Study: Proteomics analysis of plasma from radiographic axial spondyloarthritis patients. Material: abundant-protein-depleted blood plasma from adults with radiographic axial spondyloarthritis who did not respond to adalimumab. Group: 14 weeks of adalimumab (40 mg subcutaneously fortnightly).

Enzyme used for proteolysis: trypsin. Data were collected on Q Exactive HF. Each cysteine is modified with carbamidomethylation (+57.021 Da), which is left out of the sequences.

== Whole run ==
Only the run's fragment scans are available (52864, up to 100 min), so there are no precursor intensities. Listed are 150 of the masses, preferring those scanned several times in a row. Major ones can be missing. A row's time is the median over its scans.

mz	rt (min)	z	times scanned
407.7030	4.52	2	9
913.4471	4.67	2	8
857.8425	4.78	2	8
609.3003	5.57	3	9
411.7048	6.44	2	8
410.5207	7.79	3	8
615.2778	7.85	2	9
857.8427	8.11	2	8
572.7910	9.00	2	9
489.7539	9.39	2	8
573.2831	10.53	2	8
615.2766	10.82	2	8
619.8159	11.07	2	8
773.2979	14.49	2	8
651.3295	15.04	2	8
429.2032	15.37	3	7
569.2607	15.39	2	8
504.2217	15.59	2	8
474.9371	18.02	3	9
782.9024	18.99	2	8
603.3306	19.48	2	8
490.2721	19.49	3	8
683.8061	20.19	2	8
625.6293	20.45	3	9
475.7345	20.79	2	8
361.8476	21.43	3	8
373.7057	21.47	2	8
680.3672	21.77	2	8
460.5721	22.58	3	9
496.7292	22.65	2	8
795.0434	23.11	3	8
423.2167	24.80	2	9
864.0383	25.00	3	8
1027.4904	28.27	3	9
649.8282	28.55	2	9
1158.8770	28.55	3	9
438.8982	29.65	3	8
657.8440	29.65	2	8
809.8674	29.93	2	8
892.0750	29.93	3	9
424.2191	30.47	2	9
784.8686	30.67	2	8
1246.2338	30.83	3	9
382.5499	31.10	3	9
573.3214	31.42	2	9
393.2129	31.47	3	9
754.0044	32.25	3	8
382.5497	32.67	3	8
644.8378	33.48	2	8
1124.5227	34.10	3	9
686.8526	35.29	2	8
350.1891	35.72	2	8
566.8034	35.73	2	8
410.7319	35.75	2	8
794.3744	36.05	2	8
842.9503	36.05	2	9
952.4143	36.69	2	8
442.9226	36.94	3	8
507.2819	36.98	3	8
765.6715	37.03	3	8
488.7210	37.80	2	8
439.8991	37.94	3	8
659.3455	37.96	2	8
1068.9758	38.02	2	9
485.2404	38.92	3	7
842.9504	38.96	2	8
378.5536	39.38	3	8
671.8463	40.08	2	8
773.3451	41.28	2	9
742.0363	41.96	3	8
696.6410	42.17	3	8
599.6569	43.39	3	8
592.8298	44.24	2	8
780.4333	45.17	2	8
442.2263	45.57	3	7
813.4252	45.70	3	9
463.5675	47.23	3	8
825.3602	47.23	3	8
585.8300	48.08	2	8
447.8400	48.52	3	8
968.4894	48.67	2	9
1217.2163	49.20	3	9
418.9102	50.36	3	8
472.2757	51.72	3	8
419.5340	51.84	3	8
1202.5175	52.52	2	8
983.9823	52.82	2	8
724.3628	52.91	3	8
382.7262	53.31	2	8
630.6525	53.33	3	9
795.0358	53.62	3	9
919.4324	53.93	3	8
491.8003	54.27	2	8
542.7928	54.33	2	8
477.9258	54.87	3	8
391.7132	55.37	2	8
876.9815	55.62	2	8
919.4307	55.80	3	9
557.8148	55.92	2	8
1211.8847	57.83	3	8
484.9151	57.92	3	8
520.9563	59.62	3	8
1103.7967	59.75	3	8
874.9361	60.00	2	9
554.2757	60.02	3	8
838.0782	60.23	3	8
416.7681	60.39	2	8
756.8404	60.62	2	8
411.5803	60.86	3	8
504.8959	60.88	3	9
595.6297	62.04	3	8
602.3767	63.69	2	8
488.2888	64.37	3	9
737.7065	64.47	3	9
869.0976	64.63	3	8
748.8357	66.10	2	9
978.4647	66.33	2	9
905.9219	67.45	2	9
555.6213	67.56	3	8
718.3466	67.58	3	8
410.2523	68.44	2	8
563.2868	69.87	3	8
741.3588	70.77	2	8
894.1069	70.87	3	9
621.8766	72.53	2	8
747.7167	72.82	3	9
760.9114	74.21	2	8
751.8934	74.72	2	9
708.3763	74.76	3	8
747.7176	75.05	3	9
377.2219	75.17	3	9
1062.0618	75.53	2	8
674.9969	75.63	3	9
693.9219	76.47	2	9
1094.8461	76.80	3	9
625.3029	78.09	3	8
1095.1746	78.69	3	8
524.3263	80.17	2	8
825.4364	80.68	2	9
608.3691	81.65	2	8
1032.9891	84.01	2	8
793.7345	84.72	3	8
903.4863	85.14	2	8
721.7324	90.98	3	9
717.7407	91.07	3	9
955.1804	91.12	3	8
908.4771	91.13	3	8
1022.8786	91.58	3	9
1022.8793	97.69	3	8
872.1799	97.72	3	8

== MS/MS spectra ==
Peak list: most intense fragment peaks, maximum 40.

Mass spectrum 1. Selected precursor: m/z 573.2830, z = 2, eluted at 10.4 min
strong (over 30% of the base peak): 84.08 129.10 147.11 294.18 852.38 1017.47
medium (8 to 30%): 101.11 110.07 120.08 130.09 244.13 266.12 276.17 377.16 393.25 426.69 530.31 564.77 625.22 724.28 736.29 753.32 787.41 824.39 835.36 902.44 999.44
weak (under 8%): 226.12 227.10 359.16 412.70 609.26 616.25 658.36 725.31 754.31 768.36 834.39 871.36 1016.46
Ions assigned: 147.11 = y1 +K, 294.18 = y2 +F, 393.25 = y3 +V, 530.31 = y4 +H, 658.36 = y5 +Q, 787.41 = y6 +E, 902.44 = y7 +N[+0.9840], 1017.47 = y8 +D, 244.13 = b2 +KD, 359.16 = b3 +N[+0.9840], 616.25 = b5 +EQ, 753.32 = b6 +H, 377.16 = b6(2+), 852.38 = b7 +V, 426.69 = b7(2+), 999.44 = b8 +F, 129.10 = y1-18, 130.09 = y1-17, 276.17 = y2-18, 226.12 = b2-18, 227.10 = b2-17, 736.29 = b6-17, 834.39 = b7-18, 835.36 = b7-17, 101.11 = a1, 824.39 = a7, 564.77 = precursor-17(2+), 266.12 = int QH, 84.08 = K-17 immonium, 110.07 = H immonium, 120.08 = F immonium
Matches:
* KDN[+0.9840]EQHVFK (confidence 0.99)

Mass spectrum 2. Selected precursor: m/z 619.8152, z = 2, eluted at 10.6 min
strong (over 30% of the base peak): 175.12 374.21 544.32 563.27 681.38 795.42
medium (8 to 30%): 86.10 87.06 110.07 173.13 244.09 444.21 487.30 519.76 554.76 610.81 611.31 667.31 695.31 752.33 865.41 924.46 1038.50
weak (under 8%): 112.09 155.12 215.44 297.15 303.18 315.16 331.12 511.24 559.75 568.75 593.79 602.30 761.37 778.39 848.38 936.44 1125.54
Ions assigned: 175.12 = y1 +R, 303.18 = y2 +Q, 374.21 = y3 +A, 487.30 = y4 +I, 544.32 = y5 +G, 681.38 = y6 +H, 795.42 = y7 +N, 924.46 = y8 +E, 1038.50 = y9 +N, 519.76 = y9(2+), 1125.54 = y10 +S, 563.27 = y10(2+), 315.16 = b3 +LSN, 444.21 = b4 +E, 695.31 = b6 +NH, 752.33 = b7 +G, 865.41 = b8 +I, 936.44 = b9 +A, 778.39 = y7-17, 511.24 = y9-17(2+), 554.76 = y10-17(2+), 297.15 = b3-18, 848.38 = b8-17, 173.13 = a2, 667.31 = a6, 610.81 = precursor-18(2+), 611.31 = precursor-17(2+), 244.09 = int NE, 331.12 = int SNE, 86.10 = L/I immonium, 87.06 = N immonium, 110.07 = H immonium, 112.09 = R-17 immonium
Matches:
* LSNENHGIAQR (confidence 0.99)

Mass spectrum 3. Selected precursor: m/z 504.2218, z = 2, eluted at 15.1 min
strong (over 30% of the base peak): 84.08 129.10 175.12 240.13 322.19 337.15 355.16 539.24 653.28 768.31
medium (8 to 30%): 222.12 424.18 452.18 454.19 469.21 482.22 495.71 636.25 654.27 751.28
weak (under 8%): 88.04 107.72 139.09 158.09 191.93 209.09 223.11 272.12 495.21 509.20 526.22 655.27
Ions assigned: 175.12 = y1 +R, 322.19 = y2 +F, 482.22 = y3 +C, 539.24 = y4 +G, 653.28 = y5 +N, 768.31 = y6 +D, 240.13 = b2 +[-17.0265]-QK, 355.16 = b3 +D, 469.21 = b4 +N, 526.22 = b5 +G, 158.09 = y1-17, 636.25 = y5-17, 751.28 = y6-17, 222.12 = b2-18, 223.11 = b2-17, 337.15 = b3-18, 452.18 = b4-17, 509.20 = b5-17, 495.21 = precursor-18(2+), 495.71 = precursor-17(2+), 84.08 = K-17 immonium, 88.04 = D immonium
Matches:
* [-17.0265]-QKDNGCFR (confidence 0.99)

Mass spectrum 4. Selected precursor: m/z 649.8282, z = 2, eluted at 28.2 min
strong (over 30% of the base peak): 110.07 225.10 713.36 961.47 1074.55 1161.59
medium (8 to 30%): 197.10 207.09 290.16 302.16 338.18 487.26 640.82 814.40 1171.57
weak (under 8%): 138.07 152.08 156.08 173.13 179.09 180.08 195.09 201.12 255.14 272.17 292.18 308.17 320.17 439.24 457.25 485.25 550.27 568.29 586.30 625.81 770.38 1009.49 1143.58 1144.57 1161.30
Ions assigned: 272.17 = y2 +PR, 487.26 = y4 +TN, 713.36 = y6 +PE, 814.40 = y7 +T, 961.47 = y8 +F, 1074.55 = y9 +I, 1161.59 = y10 +S, 225.10 = b2 +HS, 338.18 = b3 +I, 485.25 = b4 +F, 586.30 = b5 +T, 255.14 = y2-17, 1143.58 = y10-18, 207.09 = b2-18, 320.17 = b3-18, 568.29 = b5-18, 197.10 = a2, 457.25 = a4, 640.82 = precursor-18(2+), 173.13 = int SI-28, 201.12 = int SI, 110.07 = H immonium, 1144.57 = y10-18+i
Matches:
* HSIFTPETNPR (confidence 0.99)

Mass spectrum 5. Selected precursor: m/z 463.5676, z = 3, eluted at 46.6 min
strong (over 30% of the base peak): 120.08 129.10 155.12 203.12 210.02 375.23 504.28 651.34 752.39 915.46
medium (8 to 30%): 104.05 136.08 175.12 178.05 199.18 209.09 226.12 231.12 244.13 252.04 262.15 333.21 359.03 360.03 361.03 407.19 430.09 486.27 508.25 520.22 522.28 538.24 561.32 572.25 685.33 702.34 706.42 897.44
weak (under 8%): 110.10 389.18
Ions assigned: 175.12 = y1 +R, 262.15 = y2 +S, 375.23 = y3 +L, 504.28 = y4 +E, 651.34 = y5 +F, 752.39 = y6 +T, 915.46 = y7 +Y, 522.28 = y8(2+) +K, 231.12 = b2 +VM, 486.27 = y4-18, 244.13 = y4-17(2+), 897.44 = y7-18, 203.12 = a2, 407.19 = int DKY, 538.24 = int MDKY, 104.05 = M immonium, 120.08 = F immonium, 136.08 = Y immonium
Matches:
* VMDKYTFELSR (confidence 0.99)

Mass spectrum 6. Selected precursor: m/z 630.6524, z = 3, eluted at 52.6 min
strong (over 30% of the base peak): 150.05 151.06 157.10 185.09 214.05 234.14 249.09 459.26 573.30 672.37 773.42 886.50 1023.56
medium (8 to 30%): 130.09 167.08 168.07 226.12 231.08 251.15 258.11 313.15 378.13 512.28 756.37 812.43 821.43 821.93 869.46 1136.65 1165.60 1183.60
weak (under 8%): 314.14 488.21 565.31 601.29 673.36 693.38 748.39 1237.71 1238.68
Ions assigned: 234.14 = y2 +SK, 459.26 = y4 +PQ, 573.30 = y5 +N, 672.37 = y6 +V, 773.42 = y7 +T, 886.50 = y8 +L, 1023.56 = y9 +H, 512.28 = y9(2+), 1136.65 = y10 +I, 821.43 = y14(2+), 249.09 = b2 +TM[+15.9949], 378.13 = b3 +E, 130.09 = y1-17, 748.39 = y13-17(2+), 812.43 = y14-18(2+), 185.09 = b2-64, 231.08 = b2-18, 314.14 = b3-64, 756.37 = b13-17(2+), 226.12 = int PQ, 251.15 = int IH, 258.11 = int EQ, 313.15 = int PQS, 821.93 = y14(2+)+i
Matches:
* TM[+15.9949]EQFTIHLTVNPQSK (confidence 0.99)

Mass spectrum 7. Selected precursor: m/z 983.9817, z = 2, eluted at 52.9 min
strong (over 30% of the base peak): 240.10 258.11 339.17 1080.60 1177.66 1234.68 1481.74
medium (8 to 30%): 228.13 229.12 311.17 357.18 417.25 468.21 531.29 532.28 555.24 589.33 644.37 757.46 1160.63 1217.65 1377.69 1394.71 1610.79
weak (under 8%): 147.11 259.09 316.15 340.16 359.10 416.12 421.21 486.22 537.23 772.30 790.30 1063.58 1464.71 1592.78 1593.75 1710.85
Ions assigned: 147.11 = y1 +K, 417.25 = y4 +GNV, 531.29 = y5 +N, 644.37 = y6 +L, 757.46 = y7 +L, 1080.60 = y10 +PPE, 1177.66 = y11 +P, 589.33 = y11(2+), 1234.68 = y12 +G, 1394.71 = y13 +C, 1481.74 = y14 +S, 1610.79 = y15 +Q[+0.9840], 258.11 = b2 +EQ, 357.18 = b3 +V, 486.22 = b4 +Q[+0.9840], 790.30 = b7 +SCG, 1063.58 = y10-17, 1160.63 = y11-17, 1217.65 = y12-17, 1377.69 = y13-17, 1464.71 = y14-17, 1592.78 = y15-18, 1593.75 = y15-17, 240.10 = b2-18, 339.17 = b3-18, 468.21 = b4-18, 555.24 = b5-18, 772.30 = b7-18, 228.13 = int QV, 229.12 = int VQ[+0.9840], 316.15 = int VQ[+0.9840]S, 421.21 = int PPPE
Matches:
* EQVQ[+0.9840]SCGPPPELLNGNVK (confidence 0.99)

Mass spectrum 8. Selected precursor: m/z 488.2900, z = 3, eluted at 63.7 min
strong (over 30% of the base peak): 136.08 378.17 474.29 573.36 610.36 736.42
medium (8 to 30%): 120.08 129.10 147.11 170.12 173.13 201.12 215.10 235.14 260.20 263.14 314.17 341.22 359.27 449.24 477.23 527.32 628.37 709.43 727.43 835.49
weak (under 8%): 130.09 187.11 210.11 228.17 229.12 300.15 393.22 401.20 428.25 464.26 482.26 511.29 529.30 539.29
Ions assigned: 147.11 = y1 +K, 260.20 = y2 +L, 359.27 = y3 +V, 474.29 = y4 +D, 573.36 = y5 +V, 736.42 = y6 +Y, 835.49 = y7 +V, 228.17 = b2 +VK, 527.32 = b5 +DLA, 628.37 = b6 +T, 727.43 = b7 +V, 129.10 = y1-18, 130.09 = y1-17, 610.36 = b6-18, 709.43 = b7-18, 173.13 = int TV-28, 187.11 = int VD-28, 201.12 = int TV, 215.10 = int VD, 229.12 = int DL, 235.14 = int VY-28, 263.14 = int VY, 300.15 = int DLA, 314.17 = int VDV, 378.17 = int YVD, 401.20 = int DLAT, 428.25 = int KDLA, 477.23 = int VYVD, 136.08 = Y immonium
Matches:
* VKDLATVYVDVLK (confidence 0.99)

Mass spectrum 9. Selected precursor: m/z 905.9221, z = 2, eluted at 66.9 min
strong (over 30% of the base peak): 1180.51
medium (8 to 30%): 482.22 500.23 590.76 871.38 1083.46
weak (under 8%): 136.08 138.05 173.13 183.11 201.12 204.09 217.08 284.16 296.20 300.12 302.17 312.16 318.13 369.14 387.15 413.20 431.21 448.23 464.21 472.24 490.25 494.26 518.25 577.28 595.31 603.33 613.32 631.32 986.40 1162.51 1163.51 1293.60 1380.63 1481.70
Ions assigned: 448.23 = y3 +CLR, 577.28 = y4 +E, 871.38 = y6 +MY, 986.40 = y7 +D, 1083.46 = y8 +P, 1180.51 = y9 +P, 590.76 = y9(2+), 1293.60 = y10 +L, 1380.63 = y11 +S, 1481.70 = y12 +T, 201.12 = b2 +IS, 431.21 = b4 +ET, 518.25 = b5 +S, 631.32 = b6 +L, 1162.51 = y9-18, 1163.51 = y9-17, 183.11 = b2-18, 312.16 = b3-18, 413.20 = b4-18, 500.23 = b5-18, 613.32 = b6-18, 173.13 = a2, 302.17 = a3, 490.25 = a5, 603.33 = a6, 217.08 = int SE, 300.12 = int SET-18, 318.13 = int SET, 136.08 = Y immonium
Matches:
* ISETSLPPDMYECLR (confidence 0.99)

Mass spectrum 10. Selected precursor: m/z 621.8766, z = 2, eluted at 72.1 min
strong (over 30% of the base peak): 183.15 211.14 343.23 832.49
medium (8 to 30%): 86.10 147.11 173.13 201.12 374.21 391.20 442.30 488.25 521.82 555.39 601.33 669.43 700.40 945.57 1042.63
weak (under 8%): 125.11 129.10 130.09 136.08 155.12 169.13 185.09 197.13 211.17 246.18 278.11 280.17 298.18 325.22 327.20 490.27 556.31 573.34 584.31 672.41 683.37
Ions assigned: 147.11 = y1 +K, 246.18 = y2 +V, 343.23 = y3 +P, 442.30 = y4 +V, 555.39 = y5 +L, 669.43 = y6 +N, 832.49 = y7 +Y, 945.57 = y8 +I, 1042.63 = y9 +P, 521.82 = y9(2+), 201.12 = b2 +LS, 298.18 = b3 +P, 129.10 = y1-18, 130.09 = y1-17, 325.22 = y3-18, 280.17 = b3-18, 556.31 = b5-18, 173.13 = a2, 169.13 = int VP-28, 183.15 = int PI-28, 185.09 = int SP, 197.13 = int VP, 211.14 = int PI, 278.11 = int YN, 327.20 = int NLV, 374.21 = int PIY, 391.20 = int IYN, 488.25 = int PIYN, 490.27 = int YNLV, 601.33 = int PIYNL, 700.40 = int PIYNLV, 86.10 = L/I immonium, 136.08 = Y immonium
Matches:
* LSPIYNLVPVK (confidence 0.99)

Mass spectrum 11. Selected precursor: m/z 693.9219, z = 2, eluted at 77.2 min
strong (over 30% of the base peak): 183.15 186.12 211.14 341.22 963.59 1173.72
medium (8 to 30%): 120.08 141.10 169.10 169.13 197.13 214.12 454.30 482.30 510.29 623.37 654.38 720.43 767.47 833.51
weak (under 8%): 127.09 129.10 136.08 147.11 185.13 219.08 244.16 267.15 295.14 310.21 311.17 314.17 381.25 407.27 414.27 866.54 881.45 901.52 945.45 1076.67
Ions assigned: 147.11 = y1 +K, 244.16 = y2 +P, 341.22 = y3 +P, 454.30 = y4 +L, 654.38 = y6 +AE, 767.47 = y7 +I, 866.54 = y8 +V, 963.59 = y9 +P, 482.30 = y9(2+), 1076.67 = y10 +L, 1173.72 = y11 +P, 214.12 = b2 +NV, 311.17 = b3 +P, 129.10 = y1-18, 186.12 = a2, 169.13 = int VP-28, 183.15 = int PL-28, 185.13 = int IA, 197.13 = int VP, 211.14 = int PL, 310.21 = int VPL, 314.17 = int IAE, 381.25 = int PVIA, 510.29 = int PVIAE, 623.37 = int PVIAEL
Matches:
* NVPLPVIAELPPK (confidence 0.99)

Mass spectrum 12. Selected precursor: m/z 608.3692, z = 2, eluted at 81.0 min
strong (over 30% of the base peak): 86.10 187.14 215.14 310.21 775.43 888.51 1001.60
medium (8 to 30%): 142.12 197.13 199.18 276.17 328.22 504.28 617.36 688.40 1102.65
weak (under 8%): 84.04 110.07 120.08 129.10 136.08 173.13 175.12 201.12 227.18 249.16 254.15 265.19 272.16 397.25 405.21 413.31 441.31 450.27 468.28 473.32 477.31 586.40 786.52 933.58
Ions assigned: 175.12 = y1 +R, 276.17 = y2 +T, 405.21 = y3 +E, 504.28 = y4 +V, 617.36 = y5 +L, 688.40 = y6 +A, 775.43 = y7 +S, 888.51 = y8 +L, 1001.60 = y9 +L, 1102.65 = y10 +T, 215.14 = b2 +IT, 328.22 = b3 +L, 441.31 = b4 +L, 197.13 = b2-18, 310.21 = b3-18, 187.14 = a2, 413.31 = a4, 173.13 = int LS-28, 199.18 = int LL-28, 201.12 = int LS, 227.18 = int LL, 254.15 = int LSA-18, 272.16 = int LSA, 84.04 = E-18 immonium, 86.10 = L/I immonium
Matches:
* ITLLSALVETR (confidence 0.99)

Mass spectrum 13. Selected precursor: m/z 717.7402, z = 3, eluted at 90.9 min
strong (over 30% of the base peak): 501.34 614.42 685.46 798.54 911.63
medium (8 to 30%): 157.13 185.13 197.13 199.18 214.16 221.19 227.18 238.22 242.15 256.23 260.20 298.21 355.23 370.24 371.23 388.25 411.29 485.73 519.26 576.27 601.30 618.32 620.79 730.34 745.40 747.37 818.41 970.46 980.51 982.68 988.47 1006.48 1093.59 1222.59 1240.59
Ions assigned: 260.20 = y2 +LK, 388.25 = y3 +Q, 501.34 = y4 +L, 614.42 = y5 +L, 685.46 = y6 +A, 798.54 = y7 +L, 911.63 = y8 +L, 982.68 = y9 +A, 242.15 = b2 +QL, 519.26 = b4 +YN, 618.32 = b5 +V, 747.37 = b6 +E, 818.41 = b7 +A, 1006.48 = b9 +TS, 1240.59 = b11 +YA, 370.24 = y3-18, 371.23 = y3-17, 601.30 = b5-17, 730.34 = b6-17, 988.47 = b9-18, 214.16 = a2, 157.13 = int AL-28, 185.13 = int AL, 199.18 = int LL-28, 227.18 = int LL, 298.21 = int ALL, 355.23 = int LLQ, 411.29 = int LLAL
Matches:
* QLYNVEATSYALLALLQLK (confidence 0.99)

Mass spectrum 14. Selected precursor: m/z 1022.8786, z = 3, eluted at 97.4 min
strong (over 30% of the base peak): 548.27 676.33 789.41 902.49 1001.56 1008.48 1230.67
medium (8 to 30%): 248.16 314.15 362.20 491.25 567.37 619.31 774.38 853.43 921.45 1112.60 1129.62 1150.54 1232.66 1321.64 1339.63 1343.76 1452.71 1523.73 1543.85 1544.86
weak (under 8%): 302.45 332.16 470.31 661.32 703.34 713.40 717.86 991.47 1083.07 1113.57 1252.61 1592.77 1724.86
Ions assigned: 248.16 = y2 +TK, 362.20 = y3 +N, 491.25 = y4 +E, 548.27 = y5 +G, 619.31 = y6 +A, 676.33 = y7 +G, 789.41 = y8 +L, 902.49 = y9 +L, 1001.56 = y10 +V, 1129.62 = y11 +Q, 1230.67 = y12 +T, 1343.76 = y13 +L, 774.38 = b7, 921.45 = b8 +F, 1008.48 = b9 +S, 1252.61 = b11 +PF, 1339.63 = b12 +S, 1452.71 = b13 +I, 1083.07 = b20(2+), 1112.60 = y11-17, 1321.64 = b12-18, 661.32 = b12-18(2+), 717.86 = b13-18(2+), 1592.77 = b15-18, 853.43 = b16-18(2+), 314.15 = int FSP-18, 332.16 = int FSP
Matches:
* KVETNMAFSPFSIASLLTQVLLGAGENTK (confidence 0.99)

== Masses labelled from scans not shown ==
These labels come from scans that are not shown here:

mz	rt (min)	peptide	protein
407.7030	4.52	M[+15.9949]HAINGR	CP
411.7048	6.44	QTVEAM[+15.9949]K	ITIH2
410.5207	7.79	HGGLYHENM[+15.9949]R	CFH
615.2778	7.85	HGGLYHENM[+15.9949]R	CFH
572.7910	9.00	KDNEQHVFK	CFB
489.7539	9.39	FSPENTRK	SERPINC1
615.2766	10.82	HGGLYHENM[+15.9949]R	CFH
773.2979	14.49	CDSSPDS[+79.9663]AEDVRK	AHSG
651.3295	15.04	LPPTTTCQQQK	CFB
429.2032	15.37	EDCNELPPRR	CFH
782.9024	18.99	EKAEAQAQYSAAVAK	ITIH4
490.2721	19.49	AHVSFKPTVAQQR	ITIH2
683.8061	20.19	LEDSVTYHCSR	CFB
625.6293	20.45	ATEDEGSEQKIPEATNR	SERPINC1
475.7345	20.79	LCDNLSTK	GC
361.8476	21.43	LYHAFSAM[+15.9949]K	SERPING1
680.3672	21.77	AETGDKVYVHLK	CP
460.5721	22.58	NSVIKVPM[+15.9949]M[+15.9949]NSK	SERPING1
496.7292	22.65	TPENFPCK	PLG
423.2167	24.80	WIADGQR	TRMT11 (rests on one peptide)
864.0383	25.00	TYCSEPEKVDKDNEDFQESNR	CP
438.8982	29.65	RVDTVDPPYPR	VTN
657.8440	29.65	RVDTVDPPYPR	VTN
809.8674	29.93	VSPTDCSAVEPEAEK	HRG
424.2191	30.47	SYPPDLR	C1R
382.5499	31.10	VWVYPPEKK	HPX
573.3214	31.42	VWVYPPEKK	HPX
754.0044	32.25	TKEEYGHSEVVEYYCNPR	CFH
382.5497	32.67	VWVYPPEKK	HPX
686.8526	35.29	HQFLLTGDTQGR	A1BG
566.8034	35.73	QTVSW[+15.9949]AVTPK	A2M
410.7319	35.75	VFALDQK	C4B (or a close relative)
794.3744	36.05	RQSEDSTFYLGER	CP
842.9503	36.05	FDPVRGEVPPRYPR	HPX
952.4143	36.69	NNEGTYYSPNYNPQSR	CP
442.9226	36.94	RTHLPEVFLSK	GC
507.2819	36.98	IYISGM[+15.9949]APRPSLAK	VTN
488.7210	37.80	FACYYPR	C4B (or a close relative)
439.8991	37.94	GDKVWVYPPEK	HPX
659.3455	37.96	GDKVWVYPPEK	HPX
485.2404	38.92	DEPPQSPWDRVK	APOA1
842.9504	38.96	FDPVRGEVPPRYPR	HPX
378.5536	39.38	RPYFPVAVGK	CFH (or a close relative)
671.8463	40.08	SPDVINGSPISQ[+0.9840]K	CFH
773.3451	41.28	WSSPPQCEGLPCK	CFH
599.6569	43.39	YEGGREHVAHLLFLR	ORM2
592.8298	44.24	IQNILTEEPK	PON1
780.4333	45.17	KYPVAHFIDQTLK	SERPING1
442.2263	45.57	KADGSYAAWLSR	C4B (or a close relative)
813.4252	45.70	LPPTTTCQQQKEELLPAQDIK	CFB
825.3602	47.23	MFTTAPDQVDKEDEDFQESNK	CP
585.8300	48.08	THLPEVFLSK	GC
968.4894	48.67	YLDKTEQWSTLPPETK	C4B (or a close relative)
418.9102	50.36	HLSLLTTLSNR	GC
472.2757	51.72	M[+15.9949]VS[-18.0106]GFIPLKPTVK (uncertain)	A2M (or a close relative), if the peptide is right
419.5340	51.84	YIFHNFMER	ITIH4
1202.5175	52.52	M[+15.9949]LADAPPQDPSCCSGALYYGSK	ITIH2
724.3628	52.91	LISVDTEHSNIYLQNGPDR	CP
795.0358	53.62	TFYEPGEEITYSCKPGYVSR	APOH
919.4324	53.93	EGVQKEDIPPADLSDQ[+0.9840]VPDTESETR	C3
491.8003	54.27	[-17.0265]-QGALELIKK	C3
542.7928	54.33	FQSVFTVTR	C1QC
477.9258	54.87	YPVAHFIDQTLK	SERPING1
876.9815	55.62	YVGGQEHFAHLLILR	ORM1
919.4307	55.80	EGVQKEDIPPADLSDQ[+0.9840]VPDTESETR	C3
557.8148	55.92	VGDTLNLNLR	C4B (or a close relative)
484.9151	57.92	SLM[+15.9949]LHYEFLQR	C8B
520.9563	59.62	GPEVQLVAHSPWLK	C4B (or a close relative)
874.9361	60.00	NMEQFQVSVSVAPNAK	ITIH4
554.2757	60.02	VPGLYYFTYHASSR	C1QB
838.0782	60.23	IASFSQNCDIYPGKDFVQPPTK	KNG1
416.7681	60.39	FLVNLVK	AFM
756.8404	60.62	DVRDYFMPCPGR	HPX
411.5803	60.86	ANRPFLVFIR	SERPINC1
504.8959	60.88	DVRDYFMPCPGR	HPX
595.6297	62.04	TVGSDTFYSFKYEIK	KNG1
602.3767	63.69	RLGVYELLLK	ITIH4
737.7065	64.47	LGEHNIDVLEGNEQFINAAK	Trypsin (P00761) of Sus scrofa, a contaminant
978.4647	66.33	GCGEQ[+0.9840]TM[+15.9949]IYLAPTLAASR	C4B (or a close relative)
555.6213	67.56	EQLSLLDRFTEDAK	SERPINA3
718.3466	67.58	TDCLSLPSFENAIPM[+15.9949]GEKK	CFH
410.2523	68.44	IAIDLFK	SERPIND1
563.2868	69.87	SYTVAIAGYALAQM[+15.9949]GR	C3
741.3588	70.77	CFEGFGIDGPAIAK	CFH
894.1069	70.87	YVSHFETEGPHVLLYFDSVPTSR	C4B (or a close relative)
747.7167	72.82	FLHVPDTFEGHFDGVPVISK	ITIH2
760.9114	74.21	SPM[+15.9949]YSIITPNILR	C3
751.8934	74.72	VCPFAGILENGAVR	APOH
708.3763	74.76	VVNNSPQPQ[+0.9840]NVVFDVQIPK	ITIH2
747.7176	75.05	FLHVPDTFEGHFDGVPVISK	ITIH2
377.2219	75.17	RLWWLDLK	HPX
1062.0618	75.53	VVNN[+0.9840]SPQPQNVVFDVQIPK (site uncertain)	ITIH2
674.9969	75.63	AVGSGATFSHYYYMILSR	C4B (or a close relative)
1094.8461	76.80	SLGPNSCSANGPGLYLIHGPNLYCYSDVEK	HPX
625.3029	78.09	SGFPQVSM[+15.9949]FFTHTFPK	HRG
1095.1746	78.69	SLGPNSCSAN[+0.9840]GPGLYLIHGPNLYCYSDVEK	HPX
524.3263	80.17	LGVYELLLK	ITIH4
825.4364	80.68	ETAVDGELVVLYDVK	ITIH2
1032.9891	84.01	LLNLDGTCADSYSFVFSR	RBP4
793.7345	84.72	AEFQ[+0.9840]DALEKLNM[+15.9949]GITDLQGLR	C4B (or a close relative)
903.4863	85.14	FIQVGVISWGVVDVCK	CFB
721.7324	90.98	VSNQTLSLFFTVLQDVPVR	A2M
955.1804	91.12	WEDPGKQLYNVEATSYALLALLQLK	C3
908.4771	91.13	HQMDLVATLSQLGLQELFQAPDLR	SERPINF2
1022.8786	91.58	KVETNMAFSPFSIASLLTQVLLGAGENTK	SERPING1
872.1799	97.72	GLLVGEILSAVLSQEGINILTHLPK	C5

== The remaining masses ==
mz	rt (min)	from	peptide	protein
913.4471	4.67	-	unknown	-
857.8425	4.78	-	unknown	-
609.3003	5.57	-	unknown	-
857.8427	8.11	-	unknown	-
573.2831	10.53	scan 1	KDN[+0.9840]EQHVFK	CFB
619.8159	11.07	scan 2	LSNENHGIAQR	ITIH2
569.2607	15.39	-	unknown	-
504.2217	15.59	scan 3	[-17.0265]-QKDNGCFR	A2M (or a close relative)
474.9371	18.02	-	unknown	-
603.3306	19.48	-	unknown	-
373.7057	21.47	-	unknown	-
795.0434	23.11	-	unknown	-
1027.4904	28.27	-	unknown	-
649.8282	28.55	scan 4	HSIFTPETNPR	PLG
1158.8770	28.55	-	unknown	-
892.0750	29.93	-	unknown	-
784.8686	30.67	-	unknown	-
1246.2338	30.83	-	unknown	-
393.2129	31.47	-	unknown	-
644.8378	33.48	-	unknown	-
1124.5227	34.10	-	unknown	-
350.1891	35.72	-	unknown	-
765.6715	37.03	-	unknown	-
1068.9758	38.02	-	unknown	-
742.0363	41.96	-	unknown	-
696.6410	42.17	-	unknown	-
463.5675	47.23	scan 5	VMDKYTFELSR	GC
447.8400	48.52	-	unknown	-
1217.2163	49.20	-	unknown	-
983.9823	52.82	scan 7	EQVQ[+0.9840]SCGPPPELLNGNVK	CFH
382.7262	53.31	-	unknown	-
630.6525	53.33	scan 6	TM[+15.9949]EQFTIHLTVNPQSK	ITIH1
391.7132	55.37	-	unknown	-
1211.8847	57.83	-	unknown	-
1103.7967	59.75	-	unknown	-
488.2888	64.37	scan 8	VKDLATVYVDVLK	APOA1
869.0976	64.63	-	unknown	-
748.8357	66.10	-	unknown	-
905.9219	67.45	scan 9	ISETSLPPDMYECLR	LUM
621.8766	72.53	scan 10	LSPIYNLVPVK	C9
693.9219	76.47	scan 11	NVPLPVIAELPPK	IGHM (or a close relative)
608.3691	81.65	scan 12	ITLLSALVETR	SERPINA3
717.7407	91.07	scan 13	QLYNVEATSYALLALLQLK	C3
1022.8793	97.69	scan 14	KVETNMAFSPFSIASLLTQVLLGAGENTK	SERPING1

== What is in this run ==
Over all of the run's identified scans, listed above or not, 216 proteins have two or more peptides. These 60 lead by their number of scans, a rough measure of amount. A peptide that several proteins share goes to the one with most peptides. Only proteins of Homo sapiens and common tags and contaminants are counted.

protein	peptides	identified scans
Complement C4-B (C4B, P0C0L5)	182	1438
Complement C3 (C3, P01024)	275	1308
Complement factor H (CFH, P08603)	134	1087
Hemopexin (HPX, P02790)	95	1086
Alpha-2-macroglobulin (A2M, P01023)	228	952
Ceruloplasmin (CP, P00450)	109	665
Apolipoprotein B-100 (APOB, P04114)	242	624
Inter-alpha-trypsin inhibitor heavy chain H2 (ITIH2, P19823)	65	494
Inter-alpha-trypsin inhibitor heavy chain H4 (ITIH4, Q14624)	66	429
Inter-alpha-trypsin inhibitor heavy chain H1 (ITIH1, P19827)	55	408
Plasminogen (PLG, P00747)	83	393
Apolipoprotein A-I (APOA1, P02647)	51	392
Complement factor B (CFB, P00751)	76	388
Antithrombin-III (SERPINC1, P01008)	48	388
Plasma protease C1 inhibitor (SERPING1, P05155)	37	370
Complement C5 (C5, P01031)	91	330
Alpha-1-antichymotrypsin (SERPINA3, P01011)	35	316
Vitamin D-binding protein (GC, P02774)	48	298
Fibronectin (FN1, P02751)	91	252
Kininogen-1 (KNG1, P01042)	45	242
Beta-2-glycoprotein 1 (APOH, P02749)	38	220
Prothrombin (F2, P00734)	43	202
Vitronectin (VTN, P04004)	34	202
Gelsolin (GSN, P06396)	48	190
Histidine-rich glycoprotein (HRG, P04196)	32	189
Alpha-1B-glycoprotein (A1BG, P04217)	37	184
Complement C1r subcomponent (C1R, P00736)	42	172
Transthyretin (TTR, P02766)	22	168
Complement component C7 (C7, P10643)	47	159
Complement C1s subcomponent (C1S, P09871)	41	159
Afamin (AFM, P43652)	47	158
Retinol-binding protein 4 (RBP4, P02753)	17	141
Complement component C6 (C6, P13671)	42	132
Apolipoprotein(a) (LPA, P08519)	40	126
Clusterin (CLU, P10909)	28	125
Complement factor I (CFI, P05156)	36	124
Zinc-alpha-2-glycoprotein (AZGP1, P25311)	28	122
Complement component C9 (C9, P02748)	37	119
Plasma kallikrein (KLKB1, P03952)	39	118
Complement component C8 beta chain (C8B, P07358)	30	118
Protein AMBP (AMBP, P02760)	24	118
Alpha-1-acid glycoprotein 1 (ORM1, P02763)	18	112
Apolipoprotein A-IV (APOA4, P06727)	36	98
Serotransferrin (TF, P02787)	47	93
Alpha-2-HS-glycoprotein (AHSG, P02765)	18	92
Heparin cofactor 2 (SERPIND1, P05546)	24	90
Complement component C8 alpha chain (C8A, P07357)	31	89
Alpha-2-antiplasmin (SERPINF2, P08697)	20	88
Inter-alpha-trypsin inhibitor heavy chain H3 (ITIH3, Q06033)	25	85
Serum paraoxonase/arylesterase 1 (PON1, P27169)	20	85
Coagulation factor XIII B chain (F13B, P05160)	26	84
Keratin, type II cytoskeletal 1 (KRT1, P04264), a common contaminant	37	80
Immunoglobulin heavy constant mu (IGHM, P01871)	21	80
N-acetylmuramoyl-L-alanine amidase (PGLYRP2, Q96PD5)	20	74
Thrombospondin-1 (THBS1, P07996)	39	68
Lumican (LUM, P51884)	15	68
Complement C2 (C2, P06681)	32	66
Coagulation factor XII (F12, P00748)	20	64
Keratin, type I cytoskeletal 10 (KRT10, P13645), a common contaminant	26	63
Angiotensinogen (AGT, P01019)	20	63